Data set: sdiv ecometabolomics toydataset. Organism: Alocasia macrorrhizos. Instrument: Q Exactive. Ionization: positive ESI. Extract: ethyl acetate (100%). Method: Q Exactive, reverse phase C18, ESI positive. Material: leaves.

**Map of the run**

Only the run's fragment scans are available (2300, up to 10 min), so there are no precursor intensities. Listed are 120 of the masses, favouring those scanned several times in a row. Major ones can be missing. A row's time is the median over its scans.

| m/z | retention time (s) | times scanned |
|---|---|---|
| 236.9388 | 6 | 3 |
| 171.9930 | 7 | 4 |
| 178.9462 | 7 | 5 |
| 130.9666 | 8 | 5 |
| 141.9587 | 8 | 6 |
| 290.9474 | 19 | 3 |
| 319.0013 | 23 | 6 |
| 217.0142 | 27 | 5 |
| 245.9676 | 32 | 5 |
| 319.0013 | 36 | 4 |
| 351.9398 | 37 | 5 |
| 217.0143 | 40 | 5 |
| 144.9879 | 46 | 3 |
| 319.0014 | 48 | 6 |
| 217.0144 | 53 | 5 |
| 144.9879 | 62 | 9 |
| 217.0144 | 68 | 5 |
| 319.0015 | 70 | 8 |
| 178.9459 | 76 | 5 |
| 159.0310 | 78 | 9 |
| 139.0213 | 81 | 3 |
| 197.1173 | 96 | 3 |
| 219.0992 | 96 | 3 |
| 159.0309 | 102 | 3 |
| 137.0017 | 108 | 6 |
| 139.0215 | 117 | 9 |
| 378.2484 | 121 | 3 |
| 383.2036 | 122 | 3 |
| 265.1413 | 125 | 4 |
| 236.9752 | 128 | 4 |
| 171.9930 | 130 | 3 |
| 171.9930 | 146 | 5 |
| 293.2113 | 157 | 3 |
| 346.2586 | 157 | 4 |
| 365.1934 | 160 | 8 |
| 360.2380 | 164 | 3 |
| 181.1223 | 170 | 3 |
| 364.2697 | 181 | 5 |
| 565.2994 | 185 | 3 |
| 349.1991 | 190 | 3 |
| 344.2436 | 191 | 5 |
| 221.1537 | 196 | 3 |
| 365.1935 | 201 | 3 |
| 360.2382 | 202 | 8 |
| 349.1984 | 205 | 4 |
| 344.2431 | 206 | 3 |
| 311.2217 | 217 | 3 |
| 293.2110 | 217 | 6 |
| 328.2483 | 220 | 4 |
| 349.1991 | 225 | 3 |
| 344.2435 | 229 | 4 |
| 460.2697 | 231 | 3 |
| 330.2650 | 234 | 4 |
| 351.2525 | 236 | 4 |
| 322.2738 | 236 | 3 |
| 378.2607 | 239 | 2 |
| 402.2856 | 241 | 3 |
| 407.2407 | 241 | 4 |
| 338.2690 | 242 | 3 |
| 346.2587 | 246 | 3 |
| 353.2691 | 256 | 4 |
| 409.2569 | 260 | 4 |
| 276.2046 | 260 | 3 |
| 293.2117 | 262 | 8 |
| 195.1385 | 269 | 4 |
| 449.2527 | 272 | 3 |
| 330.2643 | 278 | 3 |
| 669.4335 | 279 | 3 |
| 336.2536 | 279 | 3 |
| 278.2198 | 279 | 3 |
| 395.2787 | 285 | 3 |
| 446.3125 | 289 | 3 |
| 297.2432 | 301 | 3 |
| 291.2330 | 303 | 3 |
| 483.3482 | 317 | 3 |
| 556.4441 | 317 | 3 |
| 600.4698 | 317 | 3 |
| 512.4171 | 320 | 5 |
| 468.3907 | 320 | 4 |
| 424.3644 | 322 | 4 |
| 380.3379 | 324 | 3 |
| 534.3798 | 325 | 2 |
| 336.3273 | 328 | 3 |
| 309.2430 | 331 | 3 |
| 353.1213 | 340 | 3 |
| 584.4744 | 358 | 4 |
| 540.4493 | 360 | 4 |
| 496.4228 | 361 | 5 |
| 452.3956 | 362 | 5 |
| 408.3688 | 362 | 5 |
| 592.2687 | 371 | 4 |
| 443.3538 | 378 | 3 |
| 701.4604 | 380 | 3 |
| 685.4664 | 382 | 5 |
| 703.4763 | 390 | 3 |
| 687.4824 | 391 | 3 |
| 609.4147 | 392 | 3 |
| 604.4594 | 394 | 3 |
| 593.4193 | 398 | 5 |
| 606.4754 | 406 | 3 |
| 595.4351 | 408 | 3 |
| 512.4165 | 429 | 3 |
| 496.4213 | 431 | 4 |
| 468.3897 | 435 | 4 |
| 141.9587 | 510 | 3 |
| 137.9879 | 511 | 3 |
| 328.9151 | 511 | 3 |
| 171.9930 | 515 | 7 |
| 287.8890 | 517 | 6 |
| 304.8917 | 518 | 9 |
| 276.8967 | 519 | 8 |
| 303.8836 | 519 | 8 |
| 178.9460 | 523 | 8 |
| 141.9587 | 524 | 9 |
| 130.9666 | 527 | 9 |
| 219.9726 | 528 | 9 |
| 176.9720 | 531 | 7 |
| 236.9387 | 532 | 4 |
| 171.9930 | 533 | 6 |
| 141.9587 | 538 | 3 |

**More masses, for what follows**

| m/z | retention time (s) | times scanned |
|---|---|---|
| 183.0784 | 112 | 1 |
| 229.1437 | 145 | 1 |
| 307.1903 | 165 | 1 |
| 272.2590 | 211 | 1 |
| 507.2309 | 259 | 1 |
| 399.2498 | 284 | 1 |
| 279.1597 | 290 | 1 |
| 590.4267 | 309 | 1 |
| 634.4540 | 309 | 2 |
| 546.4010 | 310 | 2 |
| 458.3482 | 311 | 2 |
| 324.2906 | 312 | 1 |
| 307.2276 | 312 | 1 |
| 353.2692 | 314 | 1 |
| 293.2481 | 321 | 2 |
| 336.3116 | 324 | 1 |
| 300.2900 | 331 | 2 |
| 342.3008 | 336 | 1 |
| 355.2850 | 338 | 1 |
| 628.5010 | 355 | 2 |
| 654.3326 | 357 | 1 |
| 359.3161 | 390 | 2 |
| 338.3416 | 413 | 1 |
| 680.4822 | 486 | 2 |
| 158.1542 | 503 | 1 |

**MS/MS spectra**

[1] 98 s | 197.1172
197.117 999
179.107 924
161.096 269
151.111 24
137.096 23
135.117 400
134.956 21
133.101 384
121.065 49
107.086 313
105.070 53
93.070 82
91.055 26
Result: C11H16O3, seen as [M+H]+. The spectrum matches Loliolide, CC1(C)CC(O)CC2(C)OC(=O)C=C12 (MSI level 2).
Peaks:
- m/z 91.055 C7H7+
- m/z 93.070 C7H9+
- m/z 105.070 C8H9+ loss of C3H8O3
- m/z 107.086 C8H11+ loss of C3H6O3
- m/z 121.065 C8H9O+ loss of C3H8O2
- m/z 133.101 C10H13+ loss of CH2O2 + H2O
- m/z 135.117 C10H15+ loss of CH2O3
- m/z 137.096 C9H13O+ loss of C2H4O2
- m/z 151.111 C10H15O+ loss of CH2O2
- m/z 161.096 C11H13O+ loss of 2 H2O
- m/z 179.107 C11H15O2+ loss of H2O
- m/z 197.117 precursor

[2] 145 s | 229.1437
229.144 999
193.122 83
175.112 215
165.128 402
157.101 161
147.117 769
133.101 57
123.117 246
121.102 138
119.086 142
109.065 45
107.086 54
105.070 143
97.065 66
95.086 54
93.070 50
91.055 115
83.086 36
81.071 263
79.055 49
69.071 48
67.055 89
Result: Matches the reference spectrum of FA 12:2;O2: C12H20O4, ion [M+H]+.
Peaks:
- m/z 67.055 C5H7+
- m/z 69.071 C5H9+
- m/z 79.055 C6H7+
- m/z 81.071 C6H9+
- m/z 83.086 C6H11+
- m/z 91.055 C7H7+
- m/z 93.070 C7H9+
- m/z 95.086 C7H11+
- m/z 97.065 C6H9O+
- m/z 105.070 C8H9+
- m/z 107.086 C8H11+
- m/z 109.065 C7H9O+
- m/z 119.086 C9H11+
- m/z 121.102 C9H13+
- m/z 123.117 C9H15+
- m/z 133.101 C10H13+
- m/z 147.117 C11H15+
- m/z 157.101 C12H13+
- m/z 165.128 C11H17O+ loss of CH2O2 + H2O
- m/z 175.112 C12H15O+ loss of 3 H2O
- m/z 193.122 C12H17O2+ loss of 2 H2O
- m/z 229.144 precursor

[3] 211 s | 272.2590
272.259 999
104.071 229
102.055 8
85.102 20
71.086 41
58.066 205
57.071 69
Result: [M+H]+ of C16H33NO2; probably 2-(Dodecyldimethylammonio)acetate, CCCCCCCCCCCC[N+](C)(C)CC(=O)[O-] or a near isomer. Likely class: Carboxylic acids and derivatives.
Peaks:
- m/z 57.071 C4H9+
- m/z 58.066 C3H8N+
- m/z 71.086 C5H11+
- m/z 85.102 C6H13+
- m/z 104.071 C4H10NO2+
- m/z 272.259 precursor

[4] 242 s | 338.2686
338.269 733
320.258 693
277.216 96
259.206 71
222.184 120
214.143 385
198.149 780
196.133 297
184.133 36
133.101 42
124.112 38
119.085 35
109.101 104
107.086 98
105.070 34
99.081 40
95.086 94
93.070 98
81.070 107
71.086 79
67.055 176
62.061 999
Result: Tentatively the lipid NAE 18:3;O (C20H35NO3, [M+H]+).
Peaks:
- m/z 62.061 C2H8NO+
- m/z 67.055 C5H7+
- m/z 71.086 C5H11+
- m/z 81.070 C6H9+
- m/z 93.070 C7H9+
- m/z 95.086 C7H11+
- m/z 99.081 C6H11O+
- m/z 107.086 C8H11+
- m/z 109.101 C8H13+
- m/z 133.101 C10H13+
- m/z 196.133 C11H18NO2+
- m/z 198.149 C11H20NO2+
- m/z 214.143 C11H20NO3+
- m/z 222.184 C14H24NO+
- m/z 259.206 C18H27O+
- m/z 277.216 C18H29O2+ loss of C2H7NO
- m/z 320.258 C20H34NO2+ loss of H2O
- m/z 338.269 precursor

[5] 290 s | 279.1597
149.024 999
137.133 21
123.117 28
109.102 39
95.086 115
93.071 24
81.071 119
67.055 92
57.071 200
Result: C16H22O4, [M+H]+: Dibutyl phthalate or an isomer (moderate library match). c1cccc(C(=O)OCCCC)c1C(=O)OCCCC.
Peaks:
- m/z 57.071 C4H9+
- m/z 67.055 C5H7+
- m/z 81.071 C6H9+
- m/z 95.086 C7H11+
- m/z 109.102 C8H13+
- m/z 123.117 C9H15+
- m/z 149.024 C8H5O3+

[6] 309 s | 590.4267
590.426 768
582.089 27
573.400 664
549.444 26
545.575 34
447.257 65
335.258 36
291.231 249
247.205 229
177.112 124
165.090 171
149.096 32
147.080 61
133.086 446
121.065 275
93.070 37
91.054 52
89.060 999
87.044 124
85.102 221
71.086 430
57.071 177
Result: [M+NH4]+ of C31H56O9; a weak lead is CCCCCCCCCc1ccc(OCCOCCOCCOCCOCCOCCOCCOCCO)cc1 or something close to it. Likely class: Phenol ethers.
Peaks:
- m/z 57.071 C4H9+
- m/z 71.086 C5H11+
- m/z 85.102 C6H13+
- m/z 87.044 C4H7O2+
- m/z 91.054 C7H7+
- m/z 121.065 C8H9O+
- m/z 147.080 C10H11O+
- m/z 165.090 C10H13O2+
- m/z 247.205 C17H27O+
- m/z 291.231 C19H31O2+
- m/z 447.257 C22H39O9+
- m/z 573.400 C31H57O9+ loss of NH3
- m/z 590.426 precursor
Candidates for C31H56O9 [M+NH4]+, with the chance of each:
- CCCCCCCCCc1ccc(OCCOCCOCCOCCOCCOCCOCCOCCO)cc1 42%
- CCCCCCC(C)(C)c1ccc(OCCOCCOCCOCCOCCOCCOCCOCCO)cc1 7%
- CCC(C)CCC(CC)c1ccc(OCCOCCOCCOCCOCCOCCOCCOCCO)cc1 3%
- not listed 48%

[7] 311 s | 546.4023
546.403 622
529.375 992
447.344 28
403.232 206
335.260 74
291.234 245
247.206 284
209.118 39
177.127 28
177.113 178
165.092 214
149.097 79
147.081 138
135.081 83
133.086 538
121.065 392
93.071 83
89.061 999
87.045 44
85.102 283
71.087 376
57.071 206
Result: Tentatively CCCCCCCCCc1ccc(OCCOCCOCCOCCOCCOCCOCCO)cc1 (C29H52O8, [M+NH4]+). Likely class: Phenol ethers.
Peaks:
- m/z 57.071 C4H9+
- m/z 71.087 C5H11+
- m/z 85.102 C6H13+
- m/z 87.045 C4H7O2+
- m/z 93.071 C7H9+
- m/z 121.065 C8H9O+
- m/z 135.081 C9H11O+
- m/z 147.081 C10H11O+
- m/z 149.097 C10H13O+
- m/z 165.092 C10H13O2+
- m/z 247.206 C17H27O+
- m/z 291.234 C19H31O2+
- m/z 403.232 C20H35O8+
- m/z 529.375 C29H53O8+ loss of NH3
- m/z 546.403 precursor
Candidates for C29H52O8 [M+NH4]+, with the chance of each:
- CCCCCCCCCc1ccc(OCCOCCOCCOCCOCCOCCOCCO)cc1 56%
- CCCCCCC(C)(C)c1ccc(OCCOCCOCCOCCOCCOCCOCCO)cc1 9%
- CCC(C)CCC(CC)c1ccc(OCCOCCOCCOCCOCCOCCOCCO)cc1 4%
- not listed 31%

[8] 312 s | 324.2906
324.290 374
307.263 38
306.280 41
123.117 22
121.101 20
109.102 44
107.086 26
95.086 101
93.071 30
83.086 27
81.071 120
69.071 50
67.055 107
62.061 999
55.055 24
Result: [M+H]+ of NAE 18:2, C20H37NO2.
Peaks:
- m/z 62.061 C2H8NO+
- m/z 67.055 C5H7+
- m/z 69.071 C5H9+
- m/z 81.071 C6H9+
- m/z 95.086 C7H11+
- m/z 109.102 C8H13+
- m/z 306.280 C20H36NO+ loss of H2O
- m/z 324.290 precursor

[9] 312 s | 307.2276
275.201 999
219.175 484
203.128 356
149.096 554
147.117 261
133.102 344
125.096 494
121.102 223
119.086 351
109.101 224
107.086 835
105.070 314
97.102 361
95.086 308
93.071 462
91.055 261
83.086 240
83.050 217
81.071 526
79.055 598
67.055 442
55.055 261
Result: Tentatively the lipid FA 18:4;O methyl ester (C19H30O3, [M+H]+).
Peaks:
- m/z 55.055 C4H7+
- m/z 67.055 C5H7+
- m/z 79.055 C6H7+
- m/z 81.071 C6H9+
- m/z 83.050 C5H7O+
- m/z 83.086 C6H11+
- m/z 91.055 C7H7+
- m/z 93.071 C7H9+
- m/z 95.086 C7H11+
- m/z 97.102 C7H13+
- m/z 105.070 C8H9+
- m/z 107.086 C8H11+
- m/z 109.101 C8H13+
- m/z 119.086 C9H11+
- m/z 121.102 C9H13+
- m/z 125.096 C8H13O+
- m/z 133.102 C10H13+
- m/z 147.117 C11H15+
- m/z 149.096 C10H13O+
- m/z 219.175 C15H23O+ loss of C4H8O2
- m/z 275.201 C18H27O2+ loss of CH4O

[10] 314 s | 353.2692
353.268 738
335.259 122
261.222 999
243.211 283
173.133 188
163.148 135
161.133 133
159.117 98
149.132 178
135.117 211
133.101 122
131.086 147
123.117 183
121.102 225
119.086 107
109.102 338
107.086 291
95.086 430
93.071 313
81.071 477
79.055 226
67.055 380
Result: [M+H]+ of MG 18:3, C21H36O4.
Peaks:
- m/z 67.055 C5H7+
- m/z 79.055 C6H7+
- m/z 81.071 C6H9+
- m/z 93.071 C7H9+
- m/z 95.086 C7H11+
- m/z 107.086 C8H11+
- m/z 109.102 C8H13+
- m/z 119.086 C9H11+
- m/z 121.102 C9H13+
- m/z 123.117 C9H15+
- m/z 131.086 C10H11+
- m/z 133.101 C10H13+
- m/z 135.117 C10H15+
- m/z 149.132 C11H17+
- m/z 159.117 C12H15+
- m/z 161.133 C12H17+
- m/z 163.148 C12H19+
- m/z 173.133 C13H17+
- m/z 243.211 C18H27+
- m/z 261.222 C18H29O+ loss of C3H8O3
- m/z 335.259 C21H35O3+ loss of H2O
- m/z 353.268 precursor

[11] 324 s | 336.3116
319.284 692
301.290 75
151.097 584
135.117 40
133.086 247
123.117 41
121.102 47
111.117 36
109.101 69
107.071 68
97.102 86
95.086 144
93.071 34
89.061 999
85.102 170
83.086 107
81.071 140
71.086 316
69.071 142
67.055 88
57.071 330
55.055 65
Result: [M+NH4]+ of C18H38O4; probably Triethylene Glycol Monododecyl Ether, CCCCCCCCCCCCOCCOCCOCCO or a near isomer. Likely class: Organooxygen compounds.
Peaks:
- m/z 55.055 C4H7+
- m/z 57.071 C4H9+
- m/z 67.055 C5H7+
- m/z 69.071 C5H9+
- m/z 71.086 C5H11+
- m/z 81.071 C6H9+
- m/z 83.086 C6H11+
- m/z 85.102 C6H13+
- m/z 95.086 C7H11+
- m/z 97.102 C7H13+
- m/z 107.071 C4H11O3+
- m/z 109.101 C8H13+
- m/z 121.102 C9H13+
- m/z 123.117 C9H15+
- m/z 135.117 C10H15+
- m/z 151.097 C6H15O4+
- m/z 319.284 C18H39O4+ loss of NH3

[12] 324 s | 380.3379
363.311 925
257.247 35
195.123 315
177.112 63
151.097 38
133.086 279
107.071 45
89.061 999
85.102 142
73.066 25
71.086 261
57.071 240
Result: [M+NH4]+ of C20H42O5; probably 3,6,9,12-Tetraoxatetracosan-1-ol, CCCCCCCCCCCCOCCOCCOCCOCCO or a near isomer. Likely class: Organooxygen compounds.
Peaks:
- m/z 57.071 C4H9+
- m/z 71.086 C5H11+
- m/z 85.102 C6H13+
- m/z 107.071 C4H11O3+
- m/z 195.123 C8H19O5+
- m/z 363.311 C20H43O5+ loss of NH3

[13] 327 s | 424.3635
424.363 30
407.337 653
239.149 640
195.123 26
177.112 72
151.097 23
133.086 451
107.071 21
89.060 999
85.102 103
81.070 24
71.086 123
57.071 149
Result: Laureth-5, CCCCCCCCCCCCOCCOCCOCCOCCOCCO or a close isomer (C22H46O6, [M+NH4]+). Likely class: Organooxygen compounds.
Peaks:
- m/z 57.071 C4H9+
- m/z 71.086 C5H11+
- m/z 85.102 C6H13+
- m/z 239.149 C10H23O6+
- m/z 407.337 C22H47O6+ loss of NH3
- m/z 424.363 precursor
Candidates for C22H46O6 [M+NH4]+, with the chance of each:
- Laureth-5, CCCCCCCCCCCCOCCOCCOCCOCCOCCO 46%
- not listed 54%

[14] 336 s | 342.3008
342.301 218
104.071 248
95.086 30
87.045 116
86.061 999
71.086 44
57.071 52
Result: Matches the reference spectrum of GABA-C16:0. Formula C20H39NO3, ion [M+H]+, structure CCCCCCCCCCCCCCCC(=O)NCCCC(=O)O. Could also be N-Stearoylglycine.
Peaks:
- m/z 57.071 C4H9+
- m/z 71.086 C5H11+
- m/z 86.061 C4H8NO+
- m/z 87.045 C4H7O2+
- m/z 95.086 C7H11+
- m/z 104.071 C4H10NO2+
- m/z 342.301 precursor

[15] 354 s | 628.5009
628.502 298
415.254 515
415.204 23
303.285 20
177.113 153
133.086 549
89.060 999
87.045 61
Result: [M+NH4]+ of C32H66O10; a weak lead is CCCCCCCCCCCCCCOCCOCCOCCOCCOCCOCCOCCOCCOCCO or something close to it. Likely class: Organooxygen compounds.
Peaks:
- m/z 87.045 C4H7O2+
- m/z 89.060 C4H9O2+
- m/z 133.086 C6H13O3+
- m/z 177.113 C8H17O4+
- m/z 415.254 C18H39O10+
- m/z 628.502 precursor

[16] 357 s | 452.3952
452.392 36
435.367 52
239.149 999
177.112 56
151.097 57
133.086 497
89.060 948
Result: [M+NH4]+ of C24H50O6; probably CCCCCCCCCCCCCCOCCOCCOCCOCCOCCO or a near isomer.
Peaks:
- m/z 151.097 C6H15O4+
- m/z 239.149 C10H23O6+
- m/z 435.367 C24H51O6+ loss of NH3
- m/z 452.392 precursor

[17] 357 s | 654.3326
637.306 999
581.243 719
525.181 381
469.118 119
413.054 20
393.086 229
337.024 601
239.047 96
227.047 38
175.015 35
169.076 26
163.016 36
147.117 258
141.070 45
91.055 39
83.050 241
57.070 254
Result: Tentatively CC(C)(C)c1ccc(OP2(=O)OCC3(CO2)COP(=O)(Oc2ccc(C(C)(C)C)cc2C(C)(C)C)OC3)c(C(C)(C)C)c1 (C33H50O8P2, [M+NH4]+).
Peaks:
- m/z 57.070 C4H9+
- m/z 83.050 C5H7O+
- m/z 141.070 C11H9+
- m/z 147.117 C11H15+
- m/z 393.086 C15H23O8P2+
- m/z 469.118 C21H27O8P2+
- m/z 525.181 C25H35O8P2+
- m/z 581.243 C29H43O8P2+ loss of C4H11N
- m/z 637.306 C33H51O8P2+ loss of NH3
Candidates for C33H50O8P2 [M+NH4]+, with the chance of each:
- CC(C)(C)c1ccc(OP2(=O)OCC3(CO2)COP(=O)(Oc2ccc(C(C)(C)C)cc2C(C)(C)C)OC3)c(C(C)(C)C)c1 51%
- not listed 49%

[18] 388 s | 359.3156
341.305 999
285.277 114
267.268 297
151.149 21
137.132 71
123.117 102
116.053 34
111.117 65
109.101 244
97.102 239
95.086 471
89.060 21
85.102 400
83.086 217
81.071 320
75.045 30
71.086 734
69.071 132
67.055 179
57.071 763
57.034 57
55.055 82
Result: MG 18:0, C21H42O4, [M+H]+ (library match).
Peaks:
- m/z 55.055 C4H7+
- m/z 57.034 C3H5O+
- m/z 57.071 C4H9+
- m/z 67.055 C5H7+
- m/z 69.071 C5H9+
- m/z 71.086 C5H11+
- m/z 75.045 C3H7O2+
- m/z 81.071 C6H9+
- m/z 83.086 C6H11+
- m/z 85.102 C6H13+
- m/z 95.086 C7H11+
- m/z 97.102 C7H13+
- m/z 109.101 C8H13+
- m/z 111.117 C8H15+
- m/z 123.117 C9H15+
- m/z 137.132 C10H17+
- m/z 151.149 C11H19+
- m/z 267.268 C18H35O+ loss of C3H8O3
- m/z 341.305 C21H41O3+ loss of H2O

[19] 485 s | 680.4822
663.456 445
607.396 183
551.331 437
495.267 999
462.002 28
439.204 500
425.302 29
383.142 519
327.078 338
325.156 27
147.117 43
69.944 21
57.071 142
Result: Likely Tris(2,4-di-tert-butylphenyl)phosphate, CC(C)(C)c1ccc(OP(=O)(Oc2ccc(C(C)(C)C)cc2C(C)(C)C)Oc2ccc(C(C)(C)C)cc2C(C)(C)C)c(C(C)(C)C)c1 (C42H63O4P, [M+NH4]+). Likely class: Organic phosphoric acids and derivatives.
Peaks:
- m/z 57.071 C4H9+ from *C(C)(C)C
- m/z 147.117 C11H15+
- m/z 327.078 C18H16O4P+
- m/z 383.142 C22H24O4P+
- m/z 439.204 C26H32O4P+
- m/z 495.267 C30H40O4P+
- m/z 551.331 C34H48O4P+
- m/z 607.396 C38H56O4P+ loss of C4H11N
- m/z 663.456 C42H64O4P+ loss of NH3
Candidates for C42H63O4P [M+NH4]+, with the chance of each:
- Tris(2,4-di-tert-butylphenyl)phosphate, CC(C)(C)c1ccc(OP(=O)(Oc2ccc(C(C)(C)C)cc2C(C)(C)C)Oc2ccc(C(C)(C)C)cc2C(C)(C)C)c(C(C)(C)C)c1 84%
- not listed 16%

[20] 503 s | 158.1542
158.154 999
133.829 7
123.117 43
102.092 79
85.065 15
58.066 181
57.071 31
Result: Tentatively 2,2,6,6-Tetramethyl-4-piperidinol, CC1(C)CC(O)CC(C)(C)N1 (C9H19NO, [M+H]+). Likely class: Piperidines.
Peaks:
- m/z 57.071 C4H9+
- m/z 58.066 C3H8N+
- m/z 85.065 C5H9O+ loss of C4H11N
- m/z 102.092 C5H12NO+ loss of C4H8
- m/z 123.117 C9H15+ loss of H2O + NH3
- m/z 158.154 precursor
Candidates for C9H19NO [M+H]+, with the chance of each:
- 2,2,6,6-Tetramethyl-4-piperidinol, CC1(C)CC(O)CC(C)(C)N1 62%
- 2,2,5,6-tetramethylpiperidin-4-ol, CC1NC(C)(C)CC(O)C1C 3%
- not listed 35%

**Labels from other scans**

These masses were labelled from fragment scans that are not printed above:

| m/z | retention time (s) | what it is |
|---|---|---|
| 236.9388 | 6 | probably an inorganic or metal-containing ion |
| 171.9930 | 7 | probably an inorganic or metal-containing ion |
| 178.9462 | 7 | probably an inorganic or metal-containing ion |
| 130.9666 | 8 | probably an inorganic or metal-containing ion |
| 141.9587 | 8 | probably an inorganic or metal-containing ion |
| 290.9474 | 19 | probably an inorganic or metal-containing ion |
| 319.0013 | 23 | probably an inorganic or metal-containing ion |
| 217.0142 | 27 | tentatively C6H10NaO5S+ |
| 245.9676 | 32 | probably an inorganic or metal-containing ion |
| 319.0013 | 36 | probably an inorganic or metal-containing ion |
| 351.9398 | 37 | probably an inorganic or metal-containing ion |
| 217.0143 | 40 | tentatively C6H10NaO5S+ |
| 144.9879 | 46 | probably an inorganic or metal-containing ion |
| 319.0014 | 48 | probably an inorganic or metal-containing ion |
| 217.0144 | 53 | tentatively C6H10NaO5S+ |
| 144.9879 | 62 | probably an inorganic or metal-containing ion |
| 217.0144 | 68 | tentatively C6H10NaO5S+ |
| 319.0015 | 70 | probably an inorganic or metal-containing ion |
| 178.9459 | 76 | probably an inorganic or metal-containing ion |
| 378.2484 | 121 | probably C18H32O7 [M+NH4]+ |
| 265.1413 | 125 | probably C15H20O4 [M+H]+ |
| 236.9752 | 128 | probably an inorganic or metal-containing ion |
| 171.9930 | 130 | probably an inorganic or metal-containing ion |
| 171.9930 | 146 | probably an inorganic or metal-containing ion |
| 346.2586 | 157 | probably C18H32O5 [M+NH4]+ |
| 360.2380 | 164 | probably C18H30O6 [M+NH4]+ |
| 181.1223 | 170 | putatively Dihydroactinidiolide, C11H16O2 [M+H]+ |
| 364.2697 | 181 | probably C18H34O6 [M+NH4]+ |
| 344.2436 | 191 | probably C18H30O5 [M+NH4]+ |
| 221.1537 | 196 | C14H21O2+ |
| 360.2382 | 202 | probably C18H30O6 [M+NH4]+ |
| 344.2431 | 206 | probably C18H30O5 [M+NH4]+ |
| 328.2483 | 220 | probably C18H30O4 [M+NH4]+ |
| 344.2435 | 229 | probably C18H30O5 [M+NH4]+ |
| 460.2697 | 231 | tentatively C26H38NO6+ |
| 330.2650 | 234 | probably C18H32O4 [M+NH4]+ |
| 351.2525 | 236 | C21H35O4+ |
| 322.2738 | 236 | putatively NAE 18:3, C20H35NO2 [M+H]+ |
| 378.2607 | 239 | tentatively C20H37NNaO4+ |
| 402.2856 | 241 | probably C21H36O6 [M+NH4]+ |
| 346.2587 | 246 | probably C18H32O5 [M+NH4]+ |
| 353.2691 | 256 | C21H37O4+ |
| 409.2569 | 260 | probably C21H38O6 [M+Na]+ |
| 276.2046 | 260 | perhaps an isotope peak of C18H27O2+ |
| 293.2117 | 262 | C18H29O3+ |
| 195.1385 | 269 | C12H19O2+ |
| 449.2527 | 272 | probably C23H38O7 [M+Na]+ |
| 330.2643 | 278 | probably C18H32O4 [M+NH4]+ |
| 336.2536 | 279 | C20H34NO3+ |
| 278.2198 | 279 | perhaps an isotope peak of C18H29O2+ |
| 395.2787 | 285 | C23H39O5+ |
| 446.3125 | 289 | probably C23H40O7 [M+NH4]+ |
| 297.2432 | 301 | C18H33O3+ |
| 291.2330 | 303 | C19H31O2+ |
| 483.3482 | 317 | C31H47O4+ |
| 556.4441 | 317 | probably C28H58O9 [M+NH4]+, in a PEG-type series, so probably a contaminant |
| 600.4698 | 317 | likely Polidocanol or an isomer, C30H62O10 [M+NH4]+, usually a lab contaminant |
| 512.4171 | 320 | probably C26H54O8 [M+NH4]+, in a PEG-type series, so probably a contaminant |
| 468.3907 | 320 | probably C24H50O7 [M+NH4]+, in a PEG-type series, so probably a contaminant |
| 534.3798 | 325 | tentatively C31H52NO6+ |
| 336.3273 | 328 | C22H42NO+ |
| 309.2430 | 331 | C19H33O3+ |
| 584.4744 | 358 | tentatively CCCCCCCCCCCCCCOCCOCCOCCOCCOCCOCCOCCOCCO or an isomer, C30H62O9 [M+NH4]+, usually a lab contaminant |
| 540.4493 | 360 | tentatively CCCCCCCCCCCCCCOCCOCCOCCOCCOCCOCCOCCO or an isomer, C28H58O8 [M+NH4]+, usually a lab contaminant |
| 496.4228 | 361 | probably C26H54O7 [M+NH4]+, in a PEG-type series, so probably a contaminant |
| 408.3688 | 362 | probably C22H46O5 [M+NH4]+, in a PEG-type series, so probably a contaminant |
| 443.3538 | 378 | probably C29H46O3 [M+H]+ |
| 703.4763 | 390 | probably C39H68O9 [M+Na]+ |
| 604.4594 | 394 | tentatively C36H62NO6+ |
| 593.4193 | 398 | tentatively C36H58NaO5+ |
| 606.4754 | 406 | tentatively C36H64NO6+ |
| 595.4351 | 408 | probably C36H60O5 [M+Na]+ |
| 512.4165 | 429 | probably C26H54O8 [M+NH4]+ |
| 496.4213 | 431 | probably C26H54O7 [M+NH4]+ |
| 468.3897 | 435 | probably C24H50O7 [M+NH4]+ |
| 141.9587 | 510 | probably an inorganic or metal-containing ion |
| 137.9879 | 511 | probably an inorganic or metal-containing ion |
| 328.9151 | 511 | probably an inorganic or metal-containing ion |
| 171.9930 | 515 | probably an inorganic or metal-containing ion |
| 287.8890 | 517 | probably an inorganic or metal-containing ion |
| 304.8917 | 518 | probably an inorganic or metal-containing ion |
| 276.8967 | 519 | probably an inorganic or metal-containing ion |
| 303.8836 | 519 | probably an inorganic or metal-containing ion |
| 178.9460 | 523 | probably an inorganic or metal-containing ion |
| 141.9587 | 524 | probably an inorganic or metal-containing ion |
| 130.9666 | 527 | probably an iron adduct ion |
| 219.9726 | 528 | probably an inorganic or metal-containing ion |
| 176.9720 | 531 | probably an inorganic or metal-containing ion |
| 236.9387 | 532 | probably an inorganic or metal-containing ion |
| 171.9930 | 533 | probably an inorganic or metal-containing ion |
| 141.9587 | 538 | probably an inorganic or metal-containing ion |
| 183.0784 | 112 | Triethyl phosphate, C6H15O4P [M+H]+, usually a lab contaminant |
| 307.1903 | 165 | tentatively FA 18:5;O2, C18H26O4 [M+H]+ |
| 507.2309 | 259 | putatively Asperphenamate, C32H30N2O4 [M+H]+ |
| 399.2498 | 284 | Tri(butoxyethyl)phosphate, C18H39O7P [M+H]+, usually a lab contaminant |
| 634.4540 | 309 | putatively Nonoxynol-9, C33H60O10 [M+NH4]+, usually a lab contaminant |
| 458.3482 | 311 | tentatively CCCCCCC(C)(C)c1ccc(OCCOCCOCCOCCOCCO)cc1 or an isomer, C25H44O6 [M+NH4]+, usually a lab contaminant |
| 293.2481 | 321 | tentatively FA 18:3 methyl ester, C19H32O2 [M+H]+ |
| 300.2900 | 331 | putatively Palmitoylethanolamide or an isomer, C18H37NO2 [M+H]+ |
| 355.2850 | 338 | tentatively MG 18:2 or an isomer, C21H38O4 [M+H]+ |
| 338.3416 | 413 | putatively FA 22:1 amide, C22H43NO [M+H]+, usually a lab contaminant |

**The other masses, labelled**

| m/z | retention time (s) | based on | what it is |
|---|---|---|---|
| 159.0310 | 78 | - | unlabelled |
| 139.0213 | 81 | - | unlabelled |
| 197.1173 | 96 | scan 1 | putatively Loliolide, C11H16O3 [M+H]+ |
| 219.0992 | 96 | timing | probably [M+Na]+ of the molecule that gives 197.1173 (putatively Loliolide) |
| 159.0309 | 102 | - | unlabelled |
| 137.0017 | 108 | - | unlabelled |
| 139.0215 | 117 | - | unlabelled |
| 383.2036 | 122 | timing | probably [M+Na]+ of the molecule that gives 378.2484 (C18H32O7) |
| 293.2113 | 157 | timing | probably [M+H-2H2O]+ of the molecule that gives 346.2586 (C18H32O5) |
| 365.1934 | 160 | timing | probably [M+Na]+ of the molecule that gives 360.2380 (C18H30O6) |
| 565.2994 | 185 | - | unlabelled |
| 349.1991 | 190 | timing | probably [M+Na]+ of the molecule that gives 344.2436 (C18H30O5) |
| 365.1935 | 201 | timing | probably [M+Na]+ of the molecule that gives 360.2382 (C18H30O6) |
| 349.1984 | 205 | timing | probably [M+Na]+ of the molecule that gives 344.2431 (C18H30O5) |
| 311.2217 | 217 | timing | probably [M+H]+ of the molecule that gives 328.2483 (C18H30O4) |
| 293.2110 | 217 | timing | probably [M+H-H2O]+ of the molecule that gives 328.2483 (C18H30O4) |
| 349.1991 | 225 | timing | probably [M+Na]+ of the molecule that gives 344.2435 (C18H30O5) |
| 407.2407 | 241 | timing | probably [M+Na]+ of the molecule that gives 402.2856 (C21H36O6) |
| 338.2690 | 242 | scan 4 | tentatively NAE 18:3;O, C20H35NO3 [M+H]+ |
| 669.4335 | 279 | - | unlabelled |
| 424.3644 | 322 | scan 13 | Laureth-5 or an isomer, C22H46O6 [M+NH4]+, usually a lab contaminant |
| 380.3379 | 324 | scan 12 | likely 3,6,9,12-Tetraoxatetracosan-1-ol or an isomer, C20H42O5 [M+NH4]+, usually a lab contaminant |
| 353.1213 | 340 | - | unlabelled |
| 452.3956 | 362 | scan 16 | likely CCCCCCCCCCCCCCOCCOCCOCCOCCOCCO or an isomer, C24H50O6 [M+NH4]+, usually a lab contaminant |
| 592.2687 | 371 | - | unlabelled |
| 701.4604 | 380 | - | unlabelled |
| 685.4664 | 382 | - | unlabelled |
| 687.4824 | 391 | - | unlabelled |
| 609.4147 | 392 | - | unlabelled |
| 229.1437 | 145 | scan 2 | putatively FA 12:2;O2, C12H20O4 [M+H]+ |
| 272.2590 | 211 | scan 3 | likely 2-(Dodecyldimethylammonio)acetate or an isomer, C16H33NO2 [M+H]+, usually a lab contaminant |
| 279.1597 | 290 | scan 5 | tentatively Dibutyl phthalate or an isomer, C16H22O4 [M+H]+, usually a lab contaminant |
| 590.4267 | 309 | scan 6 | tentatively CCCCCCCCCc1ccc(OCCOCCOCCOCCOCCOCCOCCOCCO)cc1 or an isomer, C31H56O9 [M+NH4]+, usually a lab contaminant |
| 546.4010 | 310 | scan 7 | tentatively CCCCCCCCCc1ccc(OCCOCCOCCOCCOCCOCCOCCO)cc1, C29H52O8 [M+NH4]+, usually a lab contaminant |
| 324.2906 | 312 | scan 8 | NAE 18:2, C20H37NO2 [M+H]+ |
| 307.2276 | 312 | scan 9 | tentatively FA 18:4;O methyl ester, C19H30O3 [M+H]+ |
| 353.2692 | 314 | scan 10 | MG 18:3, C21H36O4 [M+H]+ |
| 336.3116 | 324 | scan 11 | likely Triethylene Glycol Monododecyl Ether or an isomer, C18H38O4 [M+NH4]+, usually a lab contaminant |
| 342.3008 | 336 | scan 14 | putatively GABA-C16:0 or an isomer, C20H39NO3 [M+H]+ |
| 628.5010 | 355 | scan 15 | tentatively CCCCCCCCCCCCCCOCCOCCOCCOCCOCCOCCOCCOCCOCCO or an isomer, C32H66O10 [M+NH4]+, usually a lab contaminant |
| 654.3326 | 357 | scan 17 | tentatively CC(C)(C)c1ccc(OP2(=O)OCC3(CO2)COP(=O)(Oc2ccc(C(C)(C)C)cc2C(C)(C)C)OC3)c(C(C)(C)C)c1, C33H50O8P2 [M+NH4]+, usually a lab contaminant |
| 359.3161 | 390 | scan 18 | putatively MG 18:0, C21H42O4 [M+H]+ |
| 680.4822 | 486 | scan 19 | likely Tris(2,4-di-tert-butylphenyl)phosphate, C42H63O4P [M+NH4]+, usually a lab contaminant |
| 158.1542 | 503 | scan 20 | tentatively 2,2,6,6-Tetramethyl-4-piperidinol, C9H19NO [M+H]+, usually a lab contaminant |

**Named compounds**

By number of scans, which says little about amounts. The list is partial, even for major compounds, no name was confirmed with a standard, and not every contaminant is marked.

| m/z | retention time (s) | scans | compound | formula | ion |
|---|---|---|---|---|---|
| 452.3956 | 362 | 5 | likely CCCCCCCCCCCCCCOCCOCCOCCOCCOCCO or an isomer, usually a lab contaminant | C24H50O6 | [M+NH4]+ |
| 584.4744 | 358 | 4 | tentatively CCCCCCCCCCCCCCOCCOCCOCCOCCOCCOCCOCCOCCO or an isomer, usually a lab contaminant | C30H62O9 | [M+NH4]+ |
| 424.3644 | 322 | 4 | Laureth-5 or an isomer, usually a lab contaminant | C22H46O6 | [M+NH4]+ |
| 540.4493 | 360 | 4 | tentatively CCCCCCCCCCCCCCOCCOCCOCCOCCOCCOCCOCCO or an isomer, usually a lab contaminant | C28H58O8 | [M+NH4]+ |
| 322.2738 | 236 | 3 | putatively NAE 18:3 | C20H35NO2 | [M+H]+ |
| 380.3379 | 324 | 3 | likely 3,6,9,12-Tetraoxatetracosan-1-ol or an isomer, usually a lab contaminant | C20H42O5 | [M+NH4]+ |
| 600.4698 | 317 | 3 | likely Polidocanol or an isomer, usually a lab contaminant | C30H62O10 | [M+NH4]+ |
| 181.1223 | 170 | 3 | putatively Dihydroactinidiolide | C11H16O2 | [M+H]+ |
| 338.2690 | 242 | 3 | tentatively NAE 18:3;O | C20H35NO3 | [M+H]+ |
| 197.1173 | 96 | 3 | putatively Loliolide | C11H16O3 | [M+H]+ |
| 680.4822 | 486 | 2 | likely Tris(2,4-di-tert-butylphenyl)phosphate, usually a lab contaminant | C42H63O4P | [M+NH4]+ |
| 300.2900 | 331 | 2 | putatively Palmitoylethanolamide or an isomer | C18H37NO2 | [M+H]+ |
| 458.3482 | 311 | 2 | tentatively CCCCCCC(C)(C)c1ccc(OCCOCCOCCOCCOCCO)cc1 or an isomer, usually a lab contaminant | C25H44O6 | [M+NH4]+ |
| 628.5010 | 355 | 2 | tentatively CCCCCCCCCCCCCCOCCOCCOCCOCCOCCOCCOCCOCCOCCO or an isomer, usually a lab contaminant | C32H66O10 | [M+NH4]+ |
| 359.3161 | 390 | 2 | putatively MG 18:0 | C21H42O4 | [M+H]+ |
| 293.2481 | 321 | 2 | tentatively FA 18:3 methyl ester | C19H32O2 | [M+H]+ |
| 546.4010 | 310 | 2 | tentatively CCCCCCCCCc1ccc(OCCOCCOCCOCCOCCOCCOCCO)cc1, usually a lab contaminant | C29H52O8 | [M+NH4]+ |
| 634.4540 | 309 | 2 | putatively Nonoxynol-9, usually a lab contaminant | C33H60O10 | [M+NH4]+ |
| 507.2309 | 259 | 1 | putatively Asperphenamate | C32H30N2O4 | [M+H]+ |
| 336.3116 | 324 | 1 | likely Triethylene Glycol Monododecyl Ether or an isomer, usually a lab contaminant | C18H38O4 | [M+NH4]+ |
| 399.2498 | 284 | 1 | Tri(butoxyethyl)phosphate, usually a lab contaminant | C18H39O7P | [M+H]+ |
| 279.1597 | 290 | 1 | tentatively Dibutyl phthalate or an isomer, usually a lab contaminant | C16H22O4 | [M+H]+ |
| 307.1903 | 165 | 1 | tentatively FA 18:5;O2 | C18H26O4 | [M+H]+ |
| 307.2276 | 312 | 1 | tentatively FA 18:4;O methyl ester | C19H30O3 | [M+H]+ |
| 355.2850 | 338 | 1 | tentatively MG 18:2 or an isomer | C21H38O4 | [M+H]+ |
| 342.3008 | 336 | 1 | putatively GABA-C16:0 or an isomer | C20H39NO3 | [M+H]+ |
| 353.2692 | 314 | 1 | MG 18:3 | C21H36O4 | [M+H]+ |
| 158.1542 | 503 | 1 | tentatively 2,2,6,6-Tetramethyl-4-piperidinol, usually a lab contaminant | C9H19NO | [M+H]+ |
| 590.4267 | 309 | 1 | tentatively CCCCCCCCCc1ccc(OCCOCCOCCOCCOCCOCCOCCOCCO)cc1 or an isomer, usually a lab contaminant | C31H56O9 | [M+NH4]+ |
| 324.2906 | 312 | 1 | NAE 18:2 | C20H37NO2 | [M+H]+ |
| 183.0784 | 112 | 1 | Triethyl phosphate, usually a lab contaminant | C6H15O4P | [M+H]+ |
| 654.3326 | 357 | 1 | tentatively CC(C)(C)c1ccc(OP2(=O)OCC3(CO2)COP(=O)(Oc2ccc(C(C)(C)C)cc2C(C)(C)C)OC3)c(C(C)(C)C)c1, usually a lab contaminant | C33H50O8P2 | [M+NH4]+ |
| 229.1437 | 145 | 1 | putatively FA 12:2;O2 | C12H20O4 | [M+H]+ |
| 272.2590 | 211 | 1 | likely 2-(Dodecyldimethylammonio)acetate or an isomer, usually a lab contaminant | C16H33NO2 | [M+H]+ |
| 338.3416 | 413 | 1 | putatively FA 22:1 amide, usually a lab contaminant | C22H43NO | [M+H]+ |